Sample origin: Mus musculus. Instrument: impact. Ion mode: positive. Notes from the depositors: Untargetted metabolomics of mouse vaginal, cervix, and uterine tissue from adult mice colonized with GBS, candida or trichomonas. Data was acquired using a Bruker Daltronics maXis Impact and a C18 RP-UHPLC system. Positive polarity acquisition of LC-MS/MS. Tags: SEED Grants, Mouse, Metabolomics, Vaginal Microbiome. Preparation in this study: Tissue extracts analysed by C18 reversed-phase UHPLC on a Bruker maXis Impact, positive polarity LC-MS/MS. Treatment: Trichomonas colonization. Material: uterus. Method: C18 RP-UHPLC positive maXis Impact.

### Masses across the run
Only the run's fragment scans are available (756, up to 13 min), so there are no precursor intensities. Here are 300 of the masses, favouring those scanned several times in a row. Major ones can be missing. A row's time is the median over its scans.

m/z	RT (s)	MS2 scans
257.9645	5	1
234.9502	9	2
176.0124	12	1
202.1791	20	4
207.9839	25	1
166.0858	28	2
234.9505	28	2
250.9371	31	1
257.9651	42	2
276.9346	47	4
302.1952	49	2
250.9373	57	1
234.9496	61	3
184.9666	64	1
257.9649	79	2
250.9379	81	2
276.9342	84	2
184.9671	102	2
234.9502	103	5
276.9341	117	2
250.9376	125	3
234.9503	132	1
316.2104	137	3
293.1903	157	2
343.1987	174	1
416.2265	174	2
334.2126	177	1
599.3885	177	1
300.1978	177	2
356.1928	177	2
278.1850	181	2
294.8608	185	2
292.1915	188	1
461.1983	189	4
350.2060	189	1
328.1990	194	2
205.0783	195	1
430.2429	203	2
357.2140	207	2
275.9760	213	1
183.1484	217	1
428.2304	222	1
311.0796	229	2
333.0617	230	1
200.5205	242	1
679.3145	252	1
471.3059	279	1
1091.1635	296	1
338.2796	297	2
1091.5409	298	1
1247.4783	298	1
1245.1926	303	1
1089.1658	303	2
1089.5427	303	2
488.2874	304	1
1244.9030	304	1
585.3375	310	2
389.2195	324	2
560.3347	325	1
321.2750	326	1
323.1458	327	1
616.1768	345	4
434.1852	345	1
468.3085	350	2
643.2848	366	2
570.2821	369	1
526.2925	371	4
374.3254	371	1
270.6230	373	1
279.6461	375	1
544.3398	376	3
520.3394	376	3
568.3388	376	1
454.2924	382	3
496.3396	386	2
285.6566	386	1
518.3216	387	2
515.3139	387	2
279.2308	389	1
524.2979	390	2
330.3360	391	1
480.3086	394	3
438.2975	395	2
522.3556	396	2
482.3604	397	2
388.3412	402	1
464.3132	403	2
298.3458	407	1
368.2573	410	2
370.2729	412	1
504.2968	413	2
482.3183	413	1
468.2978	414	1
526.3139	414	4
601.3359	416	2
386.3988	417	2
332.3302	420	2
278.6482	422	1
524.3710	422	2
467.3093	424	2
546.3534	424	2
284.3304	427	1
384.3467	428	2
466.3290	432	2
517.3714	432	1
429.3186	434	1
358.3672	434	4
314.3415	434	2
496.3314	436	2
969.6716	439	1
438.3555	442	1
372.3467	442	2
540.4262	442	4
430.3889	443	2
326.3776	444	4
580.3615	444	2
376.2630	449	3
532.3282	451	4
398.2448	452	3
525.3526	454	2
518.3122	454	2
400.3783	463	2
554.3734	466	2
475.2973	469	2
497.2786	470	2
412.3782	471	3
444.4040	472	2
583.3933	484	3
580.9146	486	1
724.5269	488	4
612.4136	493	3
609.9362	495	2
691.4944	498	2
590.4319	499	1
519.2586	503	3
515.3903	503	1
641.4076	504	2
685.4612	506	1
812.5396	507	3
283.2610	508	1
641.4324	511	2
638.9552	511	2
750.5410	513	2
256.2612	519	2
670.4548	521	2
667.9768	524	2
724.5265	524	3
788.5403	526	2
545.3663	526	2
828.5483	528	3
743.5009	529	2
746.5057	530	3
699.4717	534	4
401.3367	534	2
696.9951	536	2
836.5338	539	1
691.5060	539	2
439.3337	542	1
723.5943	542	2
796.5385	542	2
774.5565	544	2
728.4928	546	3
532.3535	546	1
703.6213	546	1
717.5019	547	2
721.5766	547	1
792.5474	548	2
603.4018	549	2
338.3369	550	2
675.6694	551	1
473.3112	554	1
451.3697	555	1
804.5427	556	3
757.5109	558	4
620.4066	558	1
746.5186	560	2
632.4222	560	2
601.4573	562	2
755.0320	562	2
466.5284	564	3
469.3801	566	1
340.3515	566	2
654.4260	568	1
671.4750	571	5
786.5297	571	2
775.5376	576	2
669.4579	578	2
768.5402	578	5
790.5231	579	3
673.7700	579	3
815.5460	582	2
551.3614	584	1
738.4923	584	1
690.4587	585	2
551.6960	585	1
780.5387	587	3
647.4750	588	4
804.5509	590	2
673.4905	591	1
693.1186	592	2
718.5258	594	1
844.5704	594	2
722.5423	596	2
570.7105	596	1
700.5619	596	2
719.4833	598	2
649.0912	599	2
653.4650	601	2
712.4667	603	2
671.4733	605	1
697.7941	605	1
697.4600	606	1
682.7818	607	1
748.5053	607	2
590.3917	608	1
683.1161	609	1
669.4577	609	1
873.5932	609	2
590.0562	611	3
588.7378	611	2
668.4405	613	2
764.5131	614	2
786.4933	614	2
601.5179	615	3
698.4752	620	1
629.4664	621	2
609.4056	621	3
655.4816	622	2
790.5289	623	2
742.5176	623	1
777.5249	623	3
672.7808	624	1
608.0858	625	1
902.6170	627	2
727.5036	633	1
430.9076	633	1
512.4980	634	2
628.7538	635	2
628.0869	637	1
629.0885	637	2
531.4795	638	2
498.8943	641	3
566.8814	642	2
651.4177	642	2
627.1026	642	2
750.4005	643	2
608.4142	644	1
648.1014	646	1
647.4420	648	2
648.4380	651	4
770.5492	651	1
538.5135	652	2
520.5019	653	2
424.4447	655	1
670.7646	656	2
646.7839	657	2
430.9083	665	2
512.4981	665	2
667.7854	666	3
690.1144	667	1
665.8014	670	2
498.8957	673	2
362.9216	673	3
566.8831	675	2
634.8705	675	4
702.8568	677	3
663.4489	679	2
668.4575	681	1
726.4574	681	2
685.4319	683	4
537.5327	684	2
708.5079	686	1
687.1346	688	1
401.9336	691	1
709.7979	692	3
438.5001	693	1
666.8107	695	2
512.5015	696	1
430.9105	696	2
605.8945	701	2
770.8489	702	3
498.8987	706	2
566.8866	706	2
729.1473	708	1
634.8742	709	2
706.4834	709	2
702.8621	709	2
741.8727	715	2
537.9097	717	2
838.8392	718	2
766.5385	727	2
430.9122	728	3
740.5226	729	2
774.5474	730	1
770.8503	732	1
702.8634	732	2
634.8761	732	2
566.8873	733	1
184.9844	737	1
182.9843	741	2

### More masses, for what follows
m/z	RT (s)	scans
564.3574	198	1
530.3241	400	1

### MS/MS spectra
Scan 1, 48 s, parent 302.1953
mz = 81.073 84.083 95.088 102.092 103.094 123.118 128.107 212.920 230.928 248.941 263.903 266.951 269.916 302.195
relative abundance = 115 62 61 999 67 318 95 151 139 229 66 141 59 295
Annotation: Tentatively CC1(C)CC(OC(=O)CCC(=O)O)CC(C)(C)N1CCO (C15H27NO5, [M+H]+). Confidence 0.63.
Structure candidates for C15H27NO5 [M+H]+, most likely first: CC1(C)CC(OC(=O)CCC(=O)O)CC(C)(C)N1CCO, p=63%; CCON1C(C)(C)CC(OC(=O)CCC(=O)O)CC1(C)C, p=5%; none of these, p=32%
Peaks: 102.092 C5H12NO+; 123.118 C9H15+; 128.107 C7H14NO+; 302.195 C15H28NO5+ (precursor)

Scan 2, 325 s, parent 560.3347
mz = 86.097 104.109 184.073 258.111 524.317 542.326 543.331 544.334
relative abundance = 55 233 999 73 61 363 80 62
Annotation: Probably LPC 20:4;O, C28H50NO8P, as [M+H]+. Confidence 0.80.
Peaks: 86.097 C5H12N+; 184.073 C5H15NO4P+; 258.111 C8H21NO6P+; 542.326 C28H49NO7P+ (loss of H2O)

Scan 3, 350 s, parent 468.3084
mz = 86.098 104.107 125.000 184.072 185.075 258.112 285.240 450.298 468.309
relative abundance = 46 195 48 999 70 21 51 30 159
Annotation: Fragments are those of a lysophosphatidylcholine. Mass fits LPC 14:0, C22H46NO7P, as [M+H]+. The spectrum gives chain length, not branching or attachment site.
Peaks: 104.107 C5H14NO+; 125.000 C2H6O4P+; 468.309 C22H47NO7P+ (precursor)

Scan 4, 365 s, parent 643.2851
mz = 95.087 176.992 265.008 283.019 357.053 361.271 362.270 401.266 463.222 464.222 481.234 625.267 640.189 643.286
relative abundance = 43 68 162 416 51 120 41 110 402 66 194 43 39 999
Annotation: Tentatively the lipid LPI 20:4 (C29H49O12P, [M+Na]+). Confidence 0.57.
Peaks: 176.992 C3H7NaO5P+; 265.008 C6H11NaO8P+; 283.019 C6H13NaO9P+; 361.271 C21H38NaO3+; 463.222 C23H37NaO6P+; 481.234 C23H39NaO7P+; 643.286 C29H49NaO12P+ (precursor)

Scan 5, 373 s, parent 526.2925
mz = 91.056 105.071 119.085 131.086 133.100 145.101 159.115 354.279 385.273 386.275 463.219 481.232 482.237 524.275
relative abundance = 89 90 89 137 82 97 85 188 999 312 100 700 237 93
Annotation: lysophosphatidylethanolamine; LPE 22:6; C27H44NO7P; [M+H]+.
Peaks: 105.071 C8H9+; 119.085 C9H11+; 131.086 C10H11+; 145.101 C11H13+; 354.279 C24H36NO+; 385.273 C25H37O3+

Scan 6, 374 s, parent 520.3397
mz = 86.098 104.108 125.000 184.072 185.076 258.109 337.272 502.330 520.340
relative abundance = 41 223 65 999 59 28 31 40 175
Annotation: Lipid: LPC 18:2 (C26H50NO7P, [M+H]+).
Peaks: 104.108 C5H14NO+; 125.000 C2H6O4P+; 184.072 C5H15NO4P+; 502.330 C26H49NO6P+ (loss of H2O); 520.340 C26H51NO7P+ (precursor)

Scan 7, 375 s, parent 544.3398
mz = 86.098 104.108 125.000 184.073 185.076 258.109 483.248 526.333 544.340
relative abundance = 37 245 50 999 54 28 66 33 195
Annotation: Fragments are those of a lysophosphatidylcholine. Mass fits LPC 20:4, C28H50NO7P, as [M+H]+. Double-bond position and branching are not determined.
Peaks: 104.108 C5H14NO+; 125.000 C2H6O4P+; 184.073 C5H15NO4P+; 544.340 C28H51NO7P+ (precursor)

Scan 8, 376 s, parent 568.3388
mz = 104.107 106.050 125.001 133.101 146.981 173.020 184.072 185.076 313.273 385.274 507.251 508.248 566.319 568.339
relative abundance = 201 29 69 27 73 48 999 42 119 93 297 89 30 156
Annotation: Probably LPC 22:6, C30H50NO7P, as [M+H]+. Confidence 0.77.
Peaks: 104.107 C5H14NO+; 184.072 C5H15NO4P+; 313.273 C19H37O3+; 385.274 C25H37O3+; 568.339 C30H51NO7P+ (precursor)

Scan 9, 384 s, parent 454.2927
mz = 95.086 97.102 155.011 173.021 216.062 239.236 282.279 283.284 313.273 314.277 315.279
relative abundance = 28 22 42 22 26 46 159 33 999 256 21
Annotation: lysophosphatidylethanolamine; LPE 16:0; C21H44NO7P; [M+H]+. The spectrum gives chain length, not branching or attachment site.
Peaks: 155.011 C3H8O5P+; 239.236 C16H31O+; 282.279 C18H36NO+; 313.273 C19H37O3+

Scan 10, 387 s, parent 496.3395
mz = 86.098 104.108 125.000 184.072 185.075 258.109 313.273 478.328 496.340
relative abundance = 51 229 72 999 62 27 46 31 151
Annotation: Lipid: LPC 16:0 (C24H50NO7P, [M+H]+).
Peaks: 104.108 C5H14NO+; 125.000 C2H6O4P+; 184.072 C5H15NO4P+; 313.273 C19H37O3+; 496.340 C24H51NO7P+ (precursor)

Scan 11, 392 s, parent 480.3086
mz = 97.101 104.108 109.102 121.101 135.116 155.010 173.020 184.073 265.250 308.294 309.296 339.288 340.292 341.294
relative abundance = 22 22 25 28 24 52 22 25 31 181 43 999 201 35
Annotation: Fragments are those of a lysophosphatidylethanolamine. Mass fits LPE 18:1, C23H46NO7P, as [M+H]+. Double-bond position and branching are not determined.
Peaks: 155.010 C3H8O5P+; 308.294 C20H38NO+; 339.288 C21H39O3+

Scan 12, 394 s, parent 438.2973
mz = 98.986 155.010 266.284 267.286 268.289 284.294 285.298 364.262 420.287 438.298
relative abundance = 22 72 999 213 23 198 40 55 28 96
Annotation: LPE O-16:1, C21H44NO6P, [M+H]+ (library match). The chain is known only by its carbons and double bonds.
Peaks: 155.010 C3H8O5P+; 266.284 C18H36N+; 284.294 C18H38NO+; 364.262 C18H39NO4P+ (loss of C3H6O2); 420.287 C21H43NO5P+ (loss of H2O); 438.298 C21H45NO6P+ (precursor)

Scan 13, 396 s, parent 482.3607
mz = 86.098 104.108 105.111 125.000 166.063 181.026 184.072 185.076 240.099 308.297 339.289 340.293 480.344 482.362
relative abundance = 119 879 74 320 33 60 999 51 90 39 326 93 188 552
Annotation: Level 3: C24H52NO6P | [M+H]+ | LPC O-16:0 or isomer. Compound class: ether lysophosphatidylcholine.
Peaks: 104.108 C5H14NO+; 125.000 C2H6O4P+; 166.063 C5H13NO3P+; 482.362 C24H53NO6P+ (precursor)

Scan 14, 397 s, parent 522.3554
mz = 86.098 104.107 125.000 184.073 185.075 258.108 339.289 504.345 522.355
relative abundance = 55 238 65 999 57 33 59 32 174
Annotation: lysophosphatidylcholine; LPC 18:1; C26H52NO7P; [M+H]+. Double-bond position and branching are not determined.
Peaks: 104.107 C5H14NO+; 125.000 C2H6O4P+; 184.073 C5H15NO4P+; 339.289 C21H39O3+; 522.355 C26H53NO7P+ (precursor)

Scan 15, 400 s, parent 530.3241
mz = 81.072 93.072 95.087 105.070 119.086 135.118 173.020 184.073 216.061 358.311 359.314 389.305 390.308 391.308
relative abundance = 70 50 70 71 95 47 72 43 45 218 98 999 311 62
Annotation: lysophosphatidylethanolamine; LPE 22:4; C27H48NO7P; [M+H]+. The chain is known only by its carbons and double bonds.
Peaks: 105.070 C8H9+; 119.086 C9H11+; 173.020 C3H10O6P+; 358.311 C24H40NO+; 389.305 C25H41O3+

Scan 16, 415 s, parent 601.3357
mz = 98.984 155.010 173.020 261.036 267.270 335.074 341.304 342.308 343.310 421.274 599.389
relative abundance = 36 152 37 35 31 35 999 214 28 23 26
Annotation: Probably LPI 18:0, C27H53O12P, as [M+H]+. Confidence 0.78.
Peaks: 155.010 C3H8O5P+; 341.304 C21H41O3+

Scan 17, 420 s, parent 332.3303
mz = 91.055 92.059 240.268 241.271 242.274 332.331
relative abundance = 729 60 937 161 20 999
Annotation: [M]+ of C23H42N: Benzyl-dimethyl-tetradecylammonium, CCCCCCCCCCCCCC[N+](C)(C)Cc1ccccc1, or an isomer much like it. Confidence 0.97. Class: Benzene and substituted derivatives.
Peaks: 91.055 C7H7+; 240.268 C16H34N+ (loss of C7H8); 332.331 C23H42N+ (precursor)

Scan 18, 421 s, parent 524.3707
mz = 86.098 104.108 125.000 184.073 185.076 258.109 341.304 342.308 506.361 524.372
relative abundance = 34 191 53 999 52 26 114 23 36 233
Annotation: Fragments are those of a lysophosphatidylcholine. Mass fits LPC 18:0, C26H54NO7P, as [M+H]+. The spectrum gives chain length, not branching or attachment site.
Peaks: 104.108 C5H14NO+; 125.000 C2H6O4P+; 184.073 C5H15NO4P+; 341.304 C21H41O3+; 524.372 C26H55NO7P+ (precursor)

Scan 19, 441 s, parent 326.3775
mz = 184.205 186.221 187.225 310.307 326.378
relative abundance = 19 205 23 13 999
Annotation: [M]+ of C22H48N: Didecyl-dimethylammonium, CCCCCCCCCC[N+](C)(C)CCCCCCCCCC, or an isomer much like it. Confidence 0.96. Class: Organonitrogen compounds.
Peaks: 184.205 C12H26N+; 186.221 C12H28N+; 326.378 C22H48N+ (precursor)

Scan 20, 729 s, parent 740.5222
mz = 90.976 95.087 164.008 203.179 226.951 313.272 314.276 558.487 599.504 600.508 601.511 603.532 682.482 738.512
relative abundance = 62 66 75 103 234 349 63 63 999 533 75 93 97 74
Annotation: PE 36:4, C41H74NO8P, [M+H]+; phosphatidylethanolamine by its class-specific fragments. Only the total of carbons and double bonds is known.
Peaks: 203.179 C15H23+; 313.272 C19H37O3+; 558.487 C36H64NO3+; 599.504 C39H67O4+; 603.532 C39H71O4+; 682.482 C38H69NO7P+ (loss of C3H6O)

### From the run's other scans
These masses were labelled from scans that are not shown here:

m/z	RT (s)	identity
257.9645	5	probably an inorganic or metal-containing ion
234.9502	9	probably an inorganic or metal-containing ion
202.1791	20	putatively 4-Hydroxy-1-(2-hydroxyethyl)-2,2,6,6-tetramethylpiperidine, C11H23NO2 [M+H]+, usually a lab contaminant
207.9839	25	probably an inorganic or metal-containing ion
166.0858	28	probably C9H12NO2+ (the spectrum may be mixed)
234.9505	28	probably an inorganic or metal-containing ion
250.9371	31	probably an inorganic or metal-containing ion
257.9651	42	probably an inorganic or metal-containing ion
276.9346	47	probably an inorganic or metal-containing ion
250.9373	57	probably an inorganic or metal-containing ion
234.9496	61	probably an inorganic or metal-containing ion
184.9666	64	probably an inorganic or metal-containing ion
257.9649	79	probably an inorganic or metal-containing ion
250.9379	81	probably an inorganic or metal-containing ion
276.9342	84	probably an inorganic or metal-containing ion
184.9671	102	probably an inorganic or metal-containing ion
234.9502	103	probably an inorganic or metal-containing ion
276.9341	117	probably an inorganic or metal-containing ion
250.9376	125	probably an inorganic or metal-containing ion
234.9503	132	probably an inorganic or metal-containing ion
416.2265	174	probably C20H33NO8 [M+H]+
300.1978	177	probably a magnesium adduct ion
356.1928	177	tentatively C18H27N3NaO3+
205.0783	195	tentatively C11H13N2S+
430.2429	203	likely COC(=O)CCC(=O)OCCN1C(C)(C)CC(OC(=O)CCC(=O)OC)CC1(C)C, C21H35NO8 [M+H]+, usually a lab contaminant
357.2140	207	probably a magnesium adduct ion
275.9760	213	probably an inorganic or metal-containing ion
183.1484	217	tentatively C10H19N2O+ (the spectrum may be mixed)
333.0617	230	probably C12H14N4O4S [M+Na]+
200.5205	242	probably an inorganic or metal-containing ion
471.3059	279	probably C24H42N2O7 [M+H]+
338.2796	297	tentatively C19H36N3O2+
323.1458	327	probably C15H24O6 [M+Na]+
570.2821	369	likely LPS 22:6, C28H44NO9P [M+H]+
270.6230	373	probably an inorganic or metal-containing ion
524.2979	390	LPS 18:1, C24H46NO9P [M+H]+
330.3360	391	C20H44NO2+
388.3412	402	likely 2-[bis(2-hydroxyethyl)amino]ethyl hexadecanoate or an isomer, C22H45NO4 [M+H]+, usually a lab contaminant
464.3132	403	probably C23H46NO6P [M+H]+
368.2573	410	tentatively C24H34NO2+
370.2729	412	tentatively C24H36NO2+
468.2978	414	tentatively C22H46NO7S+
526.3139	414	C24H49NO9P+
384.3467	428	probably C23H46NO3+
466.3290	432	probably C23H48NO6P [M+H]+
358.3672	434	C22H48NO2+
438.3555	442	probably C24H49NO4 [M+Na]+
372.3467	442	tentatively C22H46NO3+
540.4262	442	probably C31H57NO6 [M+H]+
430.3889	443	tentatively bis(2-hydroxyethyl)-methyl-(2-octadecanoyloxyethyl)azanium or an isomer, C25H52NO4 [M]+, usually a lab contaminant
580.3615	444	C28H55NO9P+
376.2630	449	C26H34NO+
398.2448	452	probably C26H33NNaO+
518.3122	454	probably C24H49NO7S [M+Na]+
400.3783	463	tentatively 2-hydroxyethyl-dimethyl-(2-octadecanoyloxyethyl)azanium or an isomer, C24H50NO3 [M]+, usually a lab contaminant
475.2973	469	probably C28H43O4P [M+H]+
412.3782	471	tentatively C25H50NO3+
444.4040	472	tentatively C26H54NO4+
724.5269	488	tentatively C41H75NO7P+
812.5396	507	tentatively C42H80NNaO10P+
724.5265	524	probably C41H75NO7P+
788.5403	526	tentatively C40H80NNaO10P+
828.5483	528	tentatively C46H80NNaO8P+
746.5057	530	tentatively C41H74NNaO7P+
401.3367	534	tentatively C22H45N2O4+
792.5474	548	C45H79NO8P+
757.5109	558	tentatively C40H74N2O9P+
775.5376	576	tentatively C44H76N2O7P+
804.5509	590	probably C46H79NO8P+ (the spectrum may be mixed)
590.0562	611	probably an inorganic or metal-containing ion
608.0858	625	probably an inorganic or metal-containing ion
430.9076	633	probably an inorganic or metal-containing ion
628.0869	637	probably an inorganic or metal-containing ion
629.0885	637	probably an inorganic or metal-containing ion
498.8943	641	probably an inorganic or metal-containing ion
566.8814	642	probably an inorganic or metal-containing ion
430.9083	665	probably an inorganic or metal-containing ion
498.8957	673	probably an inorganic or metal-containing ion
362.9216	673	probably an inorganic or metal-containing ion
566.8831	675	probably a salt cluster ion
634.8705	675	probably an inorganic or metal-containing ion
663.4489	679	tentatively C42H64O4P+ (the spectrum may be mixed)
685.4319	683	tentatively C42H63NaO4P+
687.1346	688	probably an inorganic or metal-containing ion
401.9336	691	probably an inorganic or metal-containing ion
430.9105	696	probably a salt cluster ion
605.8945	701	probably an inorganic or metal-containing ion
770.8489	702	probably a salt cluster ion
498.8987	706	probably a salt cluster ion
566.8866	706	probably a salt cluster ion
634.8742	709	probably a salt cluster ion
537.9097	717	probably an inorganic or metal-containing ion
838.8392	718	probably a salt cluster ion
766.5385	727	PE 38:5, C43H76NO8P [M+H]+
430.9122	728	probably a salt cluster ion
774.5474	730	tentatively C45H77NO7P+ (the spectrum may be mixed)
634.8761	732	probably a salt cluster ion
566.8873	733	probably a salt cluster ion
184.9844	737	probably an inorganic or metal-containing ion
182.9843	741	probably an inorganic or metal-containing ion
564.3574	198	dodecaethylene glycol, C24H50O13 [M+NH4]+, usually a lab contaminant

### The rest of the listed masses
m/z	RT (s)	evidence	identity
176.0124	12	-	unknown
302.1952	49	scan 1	tentatively CC1(C)CC(OC(=O)CCC(=O)O)CC(C)(C)N1CCO, C15H27NO5 [M+H]+, usually a lab contaminant
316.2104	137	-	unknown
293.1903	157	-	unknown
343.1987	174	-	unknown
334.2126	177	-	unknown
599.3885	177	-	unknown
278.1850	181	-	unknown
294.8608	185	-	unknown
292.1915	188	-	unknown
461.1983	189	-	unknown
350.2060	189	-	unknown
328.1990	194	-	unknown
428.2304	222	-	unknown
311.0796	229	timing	probably [M+H]+ of the molecule that gives 333.0617 (C12H14N4O4S)
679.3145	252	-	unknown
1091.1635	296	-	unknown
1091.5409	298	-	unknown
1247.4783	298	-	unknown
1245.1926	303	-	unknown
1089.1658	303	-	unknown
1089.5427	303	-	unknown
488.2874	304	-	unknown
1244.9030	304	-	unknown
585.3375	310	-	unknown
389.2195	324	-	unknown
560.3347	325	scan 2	likely LPC 20:4;O, C28H50NO8P [M+H]+
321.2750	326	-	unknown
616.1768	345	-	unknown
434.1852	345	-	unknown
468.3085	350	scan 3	LPC 14:0, C22H46NO7P [M+H]+
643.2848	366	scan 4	tentatively LPI 20:4, C29H49O12P [M+Na]+
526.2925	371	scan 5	LPE 22:6, C27H44NO7P [M+H]+
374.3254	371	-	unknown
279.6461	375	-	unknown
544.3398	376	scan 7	LPC 20:4, C28H50NO7P [M+H]+
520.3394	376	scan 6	LPC 18:2, C26H50NO7P [M+H]+
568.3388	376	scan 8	likely LPC 22:6, C30H50NO7P [M+H]+
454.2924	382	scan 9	LPE 16:0, C21H44NO7P [M+H]+
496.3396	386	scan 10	LPC 16:0, C24H50NO7P [M+H]+
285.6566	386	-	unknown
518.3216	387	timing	probably [M+Na]+ of the molecule that gives 496.3396 (LPC 16:0)
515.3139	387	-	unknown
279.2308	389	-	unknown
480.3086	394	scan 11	LPE 18:1, C23H46NO7P [M+H]+
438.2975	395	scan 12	putatively LPE O-16:1, C21H44NO6P [M+H]+
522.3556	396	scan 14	LPC 18:1, C26H52NO7P [M+H]+
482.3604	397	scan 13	tentatively LPC O-16:0 or an isomer, C24H52NO6P [M+H]+
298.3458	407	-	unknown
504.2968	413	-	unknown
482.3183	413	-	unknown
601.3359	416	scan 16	likely LPI 18:0, C27H53O12P [M+H]+
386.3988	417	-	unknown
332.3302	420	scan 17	Benzyl-dimethyl-tetradecylammonium or an isomer, C23H42N [M]+, usually a lab contaminant
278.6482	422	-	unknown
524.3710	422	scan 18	LPC 18:0, C26H54NO7P [M+H]+
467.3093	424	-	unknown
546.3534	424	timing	probably [M+Na]+ of the molecule that gives 524.3710 (LPC 18:0)
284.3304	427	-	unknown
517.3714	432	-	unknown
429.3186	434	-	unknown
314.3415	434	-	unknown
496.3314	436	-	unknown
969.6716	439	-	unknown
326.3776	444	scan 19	Didecyl-dimethylammonium or an isomer, C22H48N [M]+, usually a lab contaminant
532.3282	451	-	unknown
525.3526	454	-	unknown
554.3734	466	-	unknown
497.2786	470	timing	probably [M+Na]+ of the molecule that gives 475.2973 (C28H43O4P)
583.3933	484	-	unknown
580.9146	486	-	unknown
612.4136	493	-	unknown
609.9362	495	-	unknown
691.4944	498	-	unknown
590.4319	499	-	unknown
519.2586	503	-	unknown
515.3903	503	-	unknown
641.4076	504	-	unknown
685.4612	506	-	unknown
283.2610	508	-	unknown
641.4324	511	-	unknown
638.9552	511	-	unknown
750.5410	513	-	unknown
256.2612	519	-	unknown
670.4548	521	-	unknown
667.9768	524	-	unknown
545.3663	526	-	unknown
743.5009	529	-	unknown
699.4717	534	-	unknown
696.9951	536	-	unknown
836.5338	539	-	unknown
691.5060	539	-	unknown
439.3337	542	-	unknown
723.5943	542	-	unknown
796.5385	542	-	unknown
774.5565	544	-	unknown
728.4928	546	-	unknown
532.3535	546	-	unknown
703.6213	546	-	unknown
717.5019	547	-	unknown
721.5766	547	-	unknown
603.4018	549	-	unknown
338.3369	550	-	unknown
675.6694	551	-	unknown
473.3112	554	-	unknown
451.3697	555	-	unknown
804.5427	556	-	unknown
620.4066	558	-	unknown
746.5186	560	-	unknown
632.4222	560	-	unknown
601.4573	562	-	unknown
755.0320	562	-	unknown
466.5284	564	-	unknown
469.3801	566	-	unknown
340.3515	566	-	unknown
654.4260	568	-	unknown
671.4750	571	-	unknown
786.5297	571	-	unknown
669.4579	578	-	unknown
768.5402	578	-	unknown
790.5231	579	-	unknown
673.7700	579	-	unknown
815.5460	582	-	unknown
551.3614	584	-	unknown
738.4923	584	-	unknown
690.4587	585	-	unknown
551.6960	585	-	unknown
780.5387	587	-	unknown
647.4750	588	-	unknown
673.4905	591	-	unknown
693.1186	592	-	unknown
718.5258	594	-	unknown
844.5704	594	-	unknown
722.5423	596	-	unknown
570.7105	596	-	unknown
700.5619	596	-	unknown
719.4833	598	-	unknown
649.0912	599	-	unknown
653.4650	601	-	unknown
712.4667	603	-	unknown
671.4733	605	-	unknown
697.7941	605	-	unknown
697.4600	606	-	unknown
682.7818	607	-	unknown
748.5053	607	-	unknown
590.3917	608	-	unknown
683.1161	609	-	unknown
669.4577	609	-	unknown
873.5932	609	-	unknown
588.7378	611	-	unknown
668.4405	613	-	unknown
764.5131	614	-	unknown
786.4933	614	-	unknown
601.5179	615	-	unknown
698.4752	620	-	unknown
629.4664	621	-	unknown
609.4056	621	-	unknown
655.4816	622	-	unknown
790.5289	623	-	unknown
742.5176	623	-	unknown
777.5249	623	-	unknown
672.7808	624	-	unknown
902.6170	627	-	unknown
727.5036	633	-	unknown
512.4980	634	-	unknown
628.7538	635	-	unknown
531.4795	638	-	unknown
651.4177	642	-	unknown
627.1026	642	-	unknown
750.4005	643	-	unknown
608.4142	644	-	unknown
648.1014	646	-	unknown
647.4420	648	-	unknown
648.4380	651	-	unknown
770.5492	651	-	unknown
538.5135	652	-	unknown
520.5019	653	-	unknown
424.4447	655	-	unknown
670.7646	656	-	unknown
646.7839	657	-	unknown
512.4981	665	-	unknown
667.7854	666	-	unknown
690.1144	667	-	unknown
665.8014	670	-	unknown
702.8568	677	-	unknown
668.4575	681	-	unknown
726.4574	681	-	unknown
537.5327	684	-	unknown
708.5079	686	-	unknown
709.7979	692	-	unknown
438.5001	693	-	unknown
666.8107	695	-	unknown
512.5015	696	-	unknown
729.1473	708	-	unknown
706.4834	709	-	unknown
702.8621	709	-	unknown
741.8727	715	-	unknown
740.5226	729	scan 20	PE 36:4, C41H74NO8P [M+H]+
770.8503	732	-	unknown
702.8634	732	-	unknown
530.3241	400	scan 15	LPE 22:4, C27H48NO7P [M+H]+

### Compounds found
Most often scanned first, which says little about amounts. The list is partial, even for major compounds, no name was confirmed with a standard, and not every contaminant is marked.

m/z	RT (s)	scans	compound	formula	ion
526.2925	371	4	LPE 22:6	C27H44NO7P	[M+H]+
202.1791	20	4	putatively 4-Hydroxy-1-(2-hydroxyethyl)-2,2,6,6-tetramethylpiperidine, usually a lab contaminant	C11H23NO2	[M+H]+
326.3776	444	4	Didecyl-dimethylammonium or an isomer, usually a lab contaminant	C22H48N	[M]+
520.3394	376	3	LPC 18:2	C26H50NO7P	[M+H]+
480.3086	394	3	LPE 18:1	C23H46NO7P	[M+H]+
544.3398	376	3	LPC 20:4	C28H50NO7P	[M+H]+
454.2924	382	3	LPE 16:0	C21H44NO7P	[M+H]+
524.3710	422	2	LPC 18:0	C26H54NO7P	[M+H]+
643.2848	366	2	tentatively LPI 20:4	C29H49O12P	[M+Na]+
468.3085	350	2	LPC 14:0	C22H46NO7P	[M+H]+
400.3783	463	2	tentatively 2-hydroxyethyl-dimethyl-(2-octadecanoyloxyethyl)azanium or an isomer, usually a lab contaminant	C24H50NO3	[M]+
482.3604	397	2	tentatively LPC O-16:0 or an isomer	C24H52NO6P	[M+H]+
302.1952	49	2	tentatively CC1(C)CC(OC(=O)CCC(=O)O)CC(C)(C)N1CCO, usually a lab contaminant	C15H27NO5	[M+H]+
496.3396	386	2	LPC 16:0	C24H50NO7P	[M+H]+
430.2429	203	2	likely COC(=O)CCC(=O)OCCN1C(C)(C)CC(OC(=O)CCC(=O)OC)CC1(C)C, usually a lab contaminant	C21H35NO8	[M+H]+
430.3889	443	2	tentatively bis(2-hydroxyethyl)-methyl-(2-octadecanoyloxyethyl)azanium or an isomer, usually a lab contaminant	C25H52NO4	[M]+
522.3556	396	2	LPC 18:1	C26H52NO7P	[M+H]+
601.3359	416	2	likely LPI 18:0	C27H53O12P	[M+H]+
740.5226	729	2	PE 36:4	C41H74NO8P	[M+H]+
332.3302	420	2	Benzyl-dimethyl-tetradecylammonium or an isomer, usually a lab contaminant	C23H42N	[M]+
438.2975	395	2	putatively LPE O-16:1	C21H44NO6P	[M+H]+
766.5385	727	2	PE 38:5	C43H76NO8P	[M+H]+
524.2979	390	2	LPS 18:1	C24H46NO9P	[M+H]+
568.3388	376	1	likely LPC 22:6	C30H50NO7P	[M+H]+
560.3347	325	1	likely LPC 20:4;O	C28H50NO8P	[M+H]+
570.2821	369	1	likely LPS 22:6	C28H44NO9P	[M+H]+
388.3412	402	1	likely 2-[bis(2-hydroxyethyl)amino]ethyl hexadecanoate or an isomer, usually a lab contaminant	C22H45NO4	[M+H]+
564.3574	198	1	dodecaethylene glycol, usually a lab contaminant	C24H50O13	[M+NH4]+
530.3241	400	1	LPE 22:4	C27H48NO7P	[M+H]+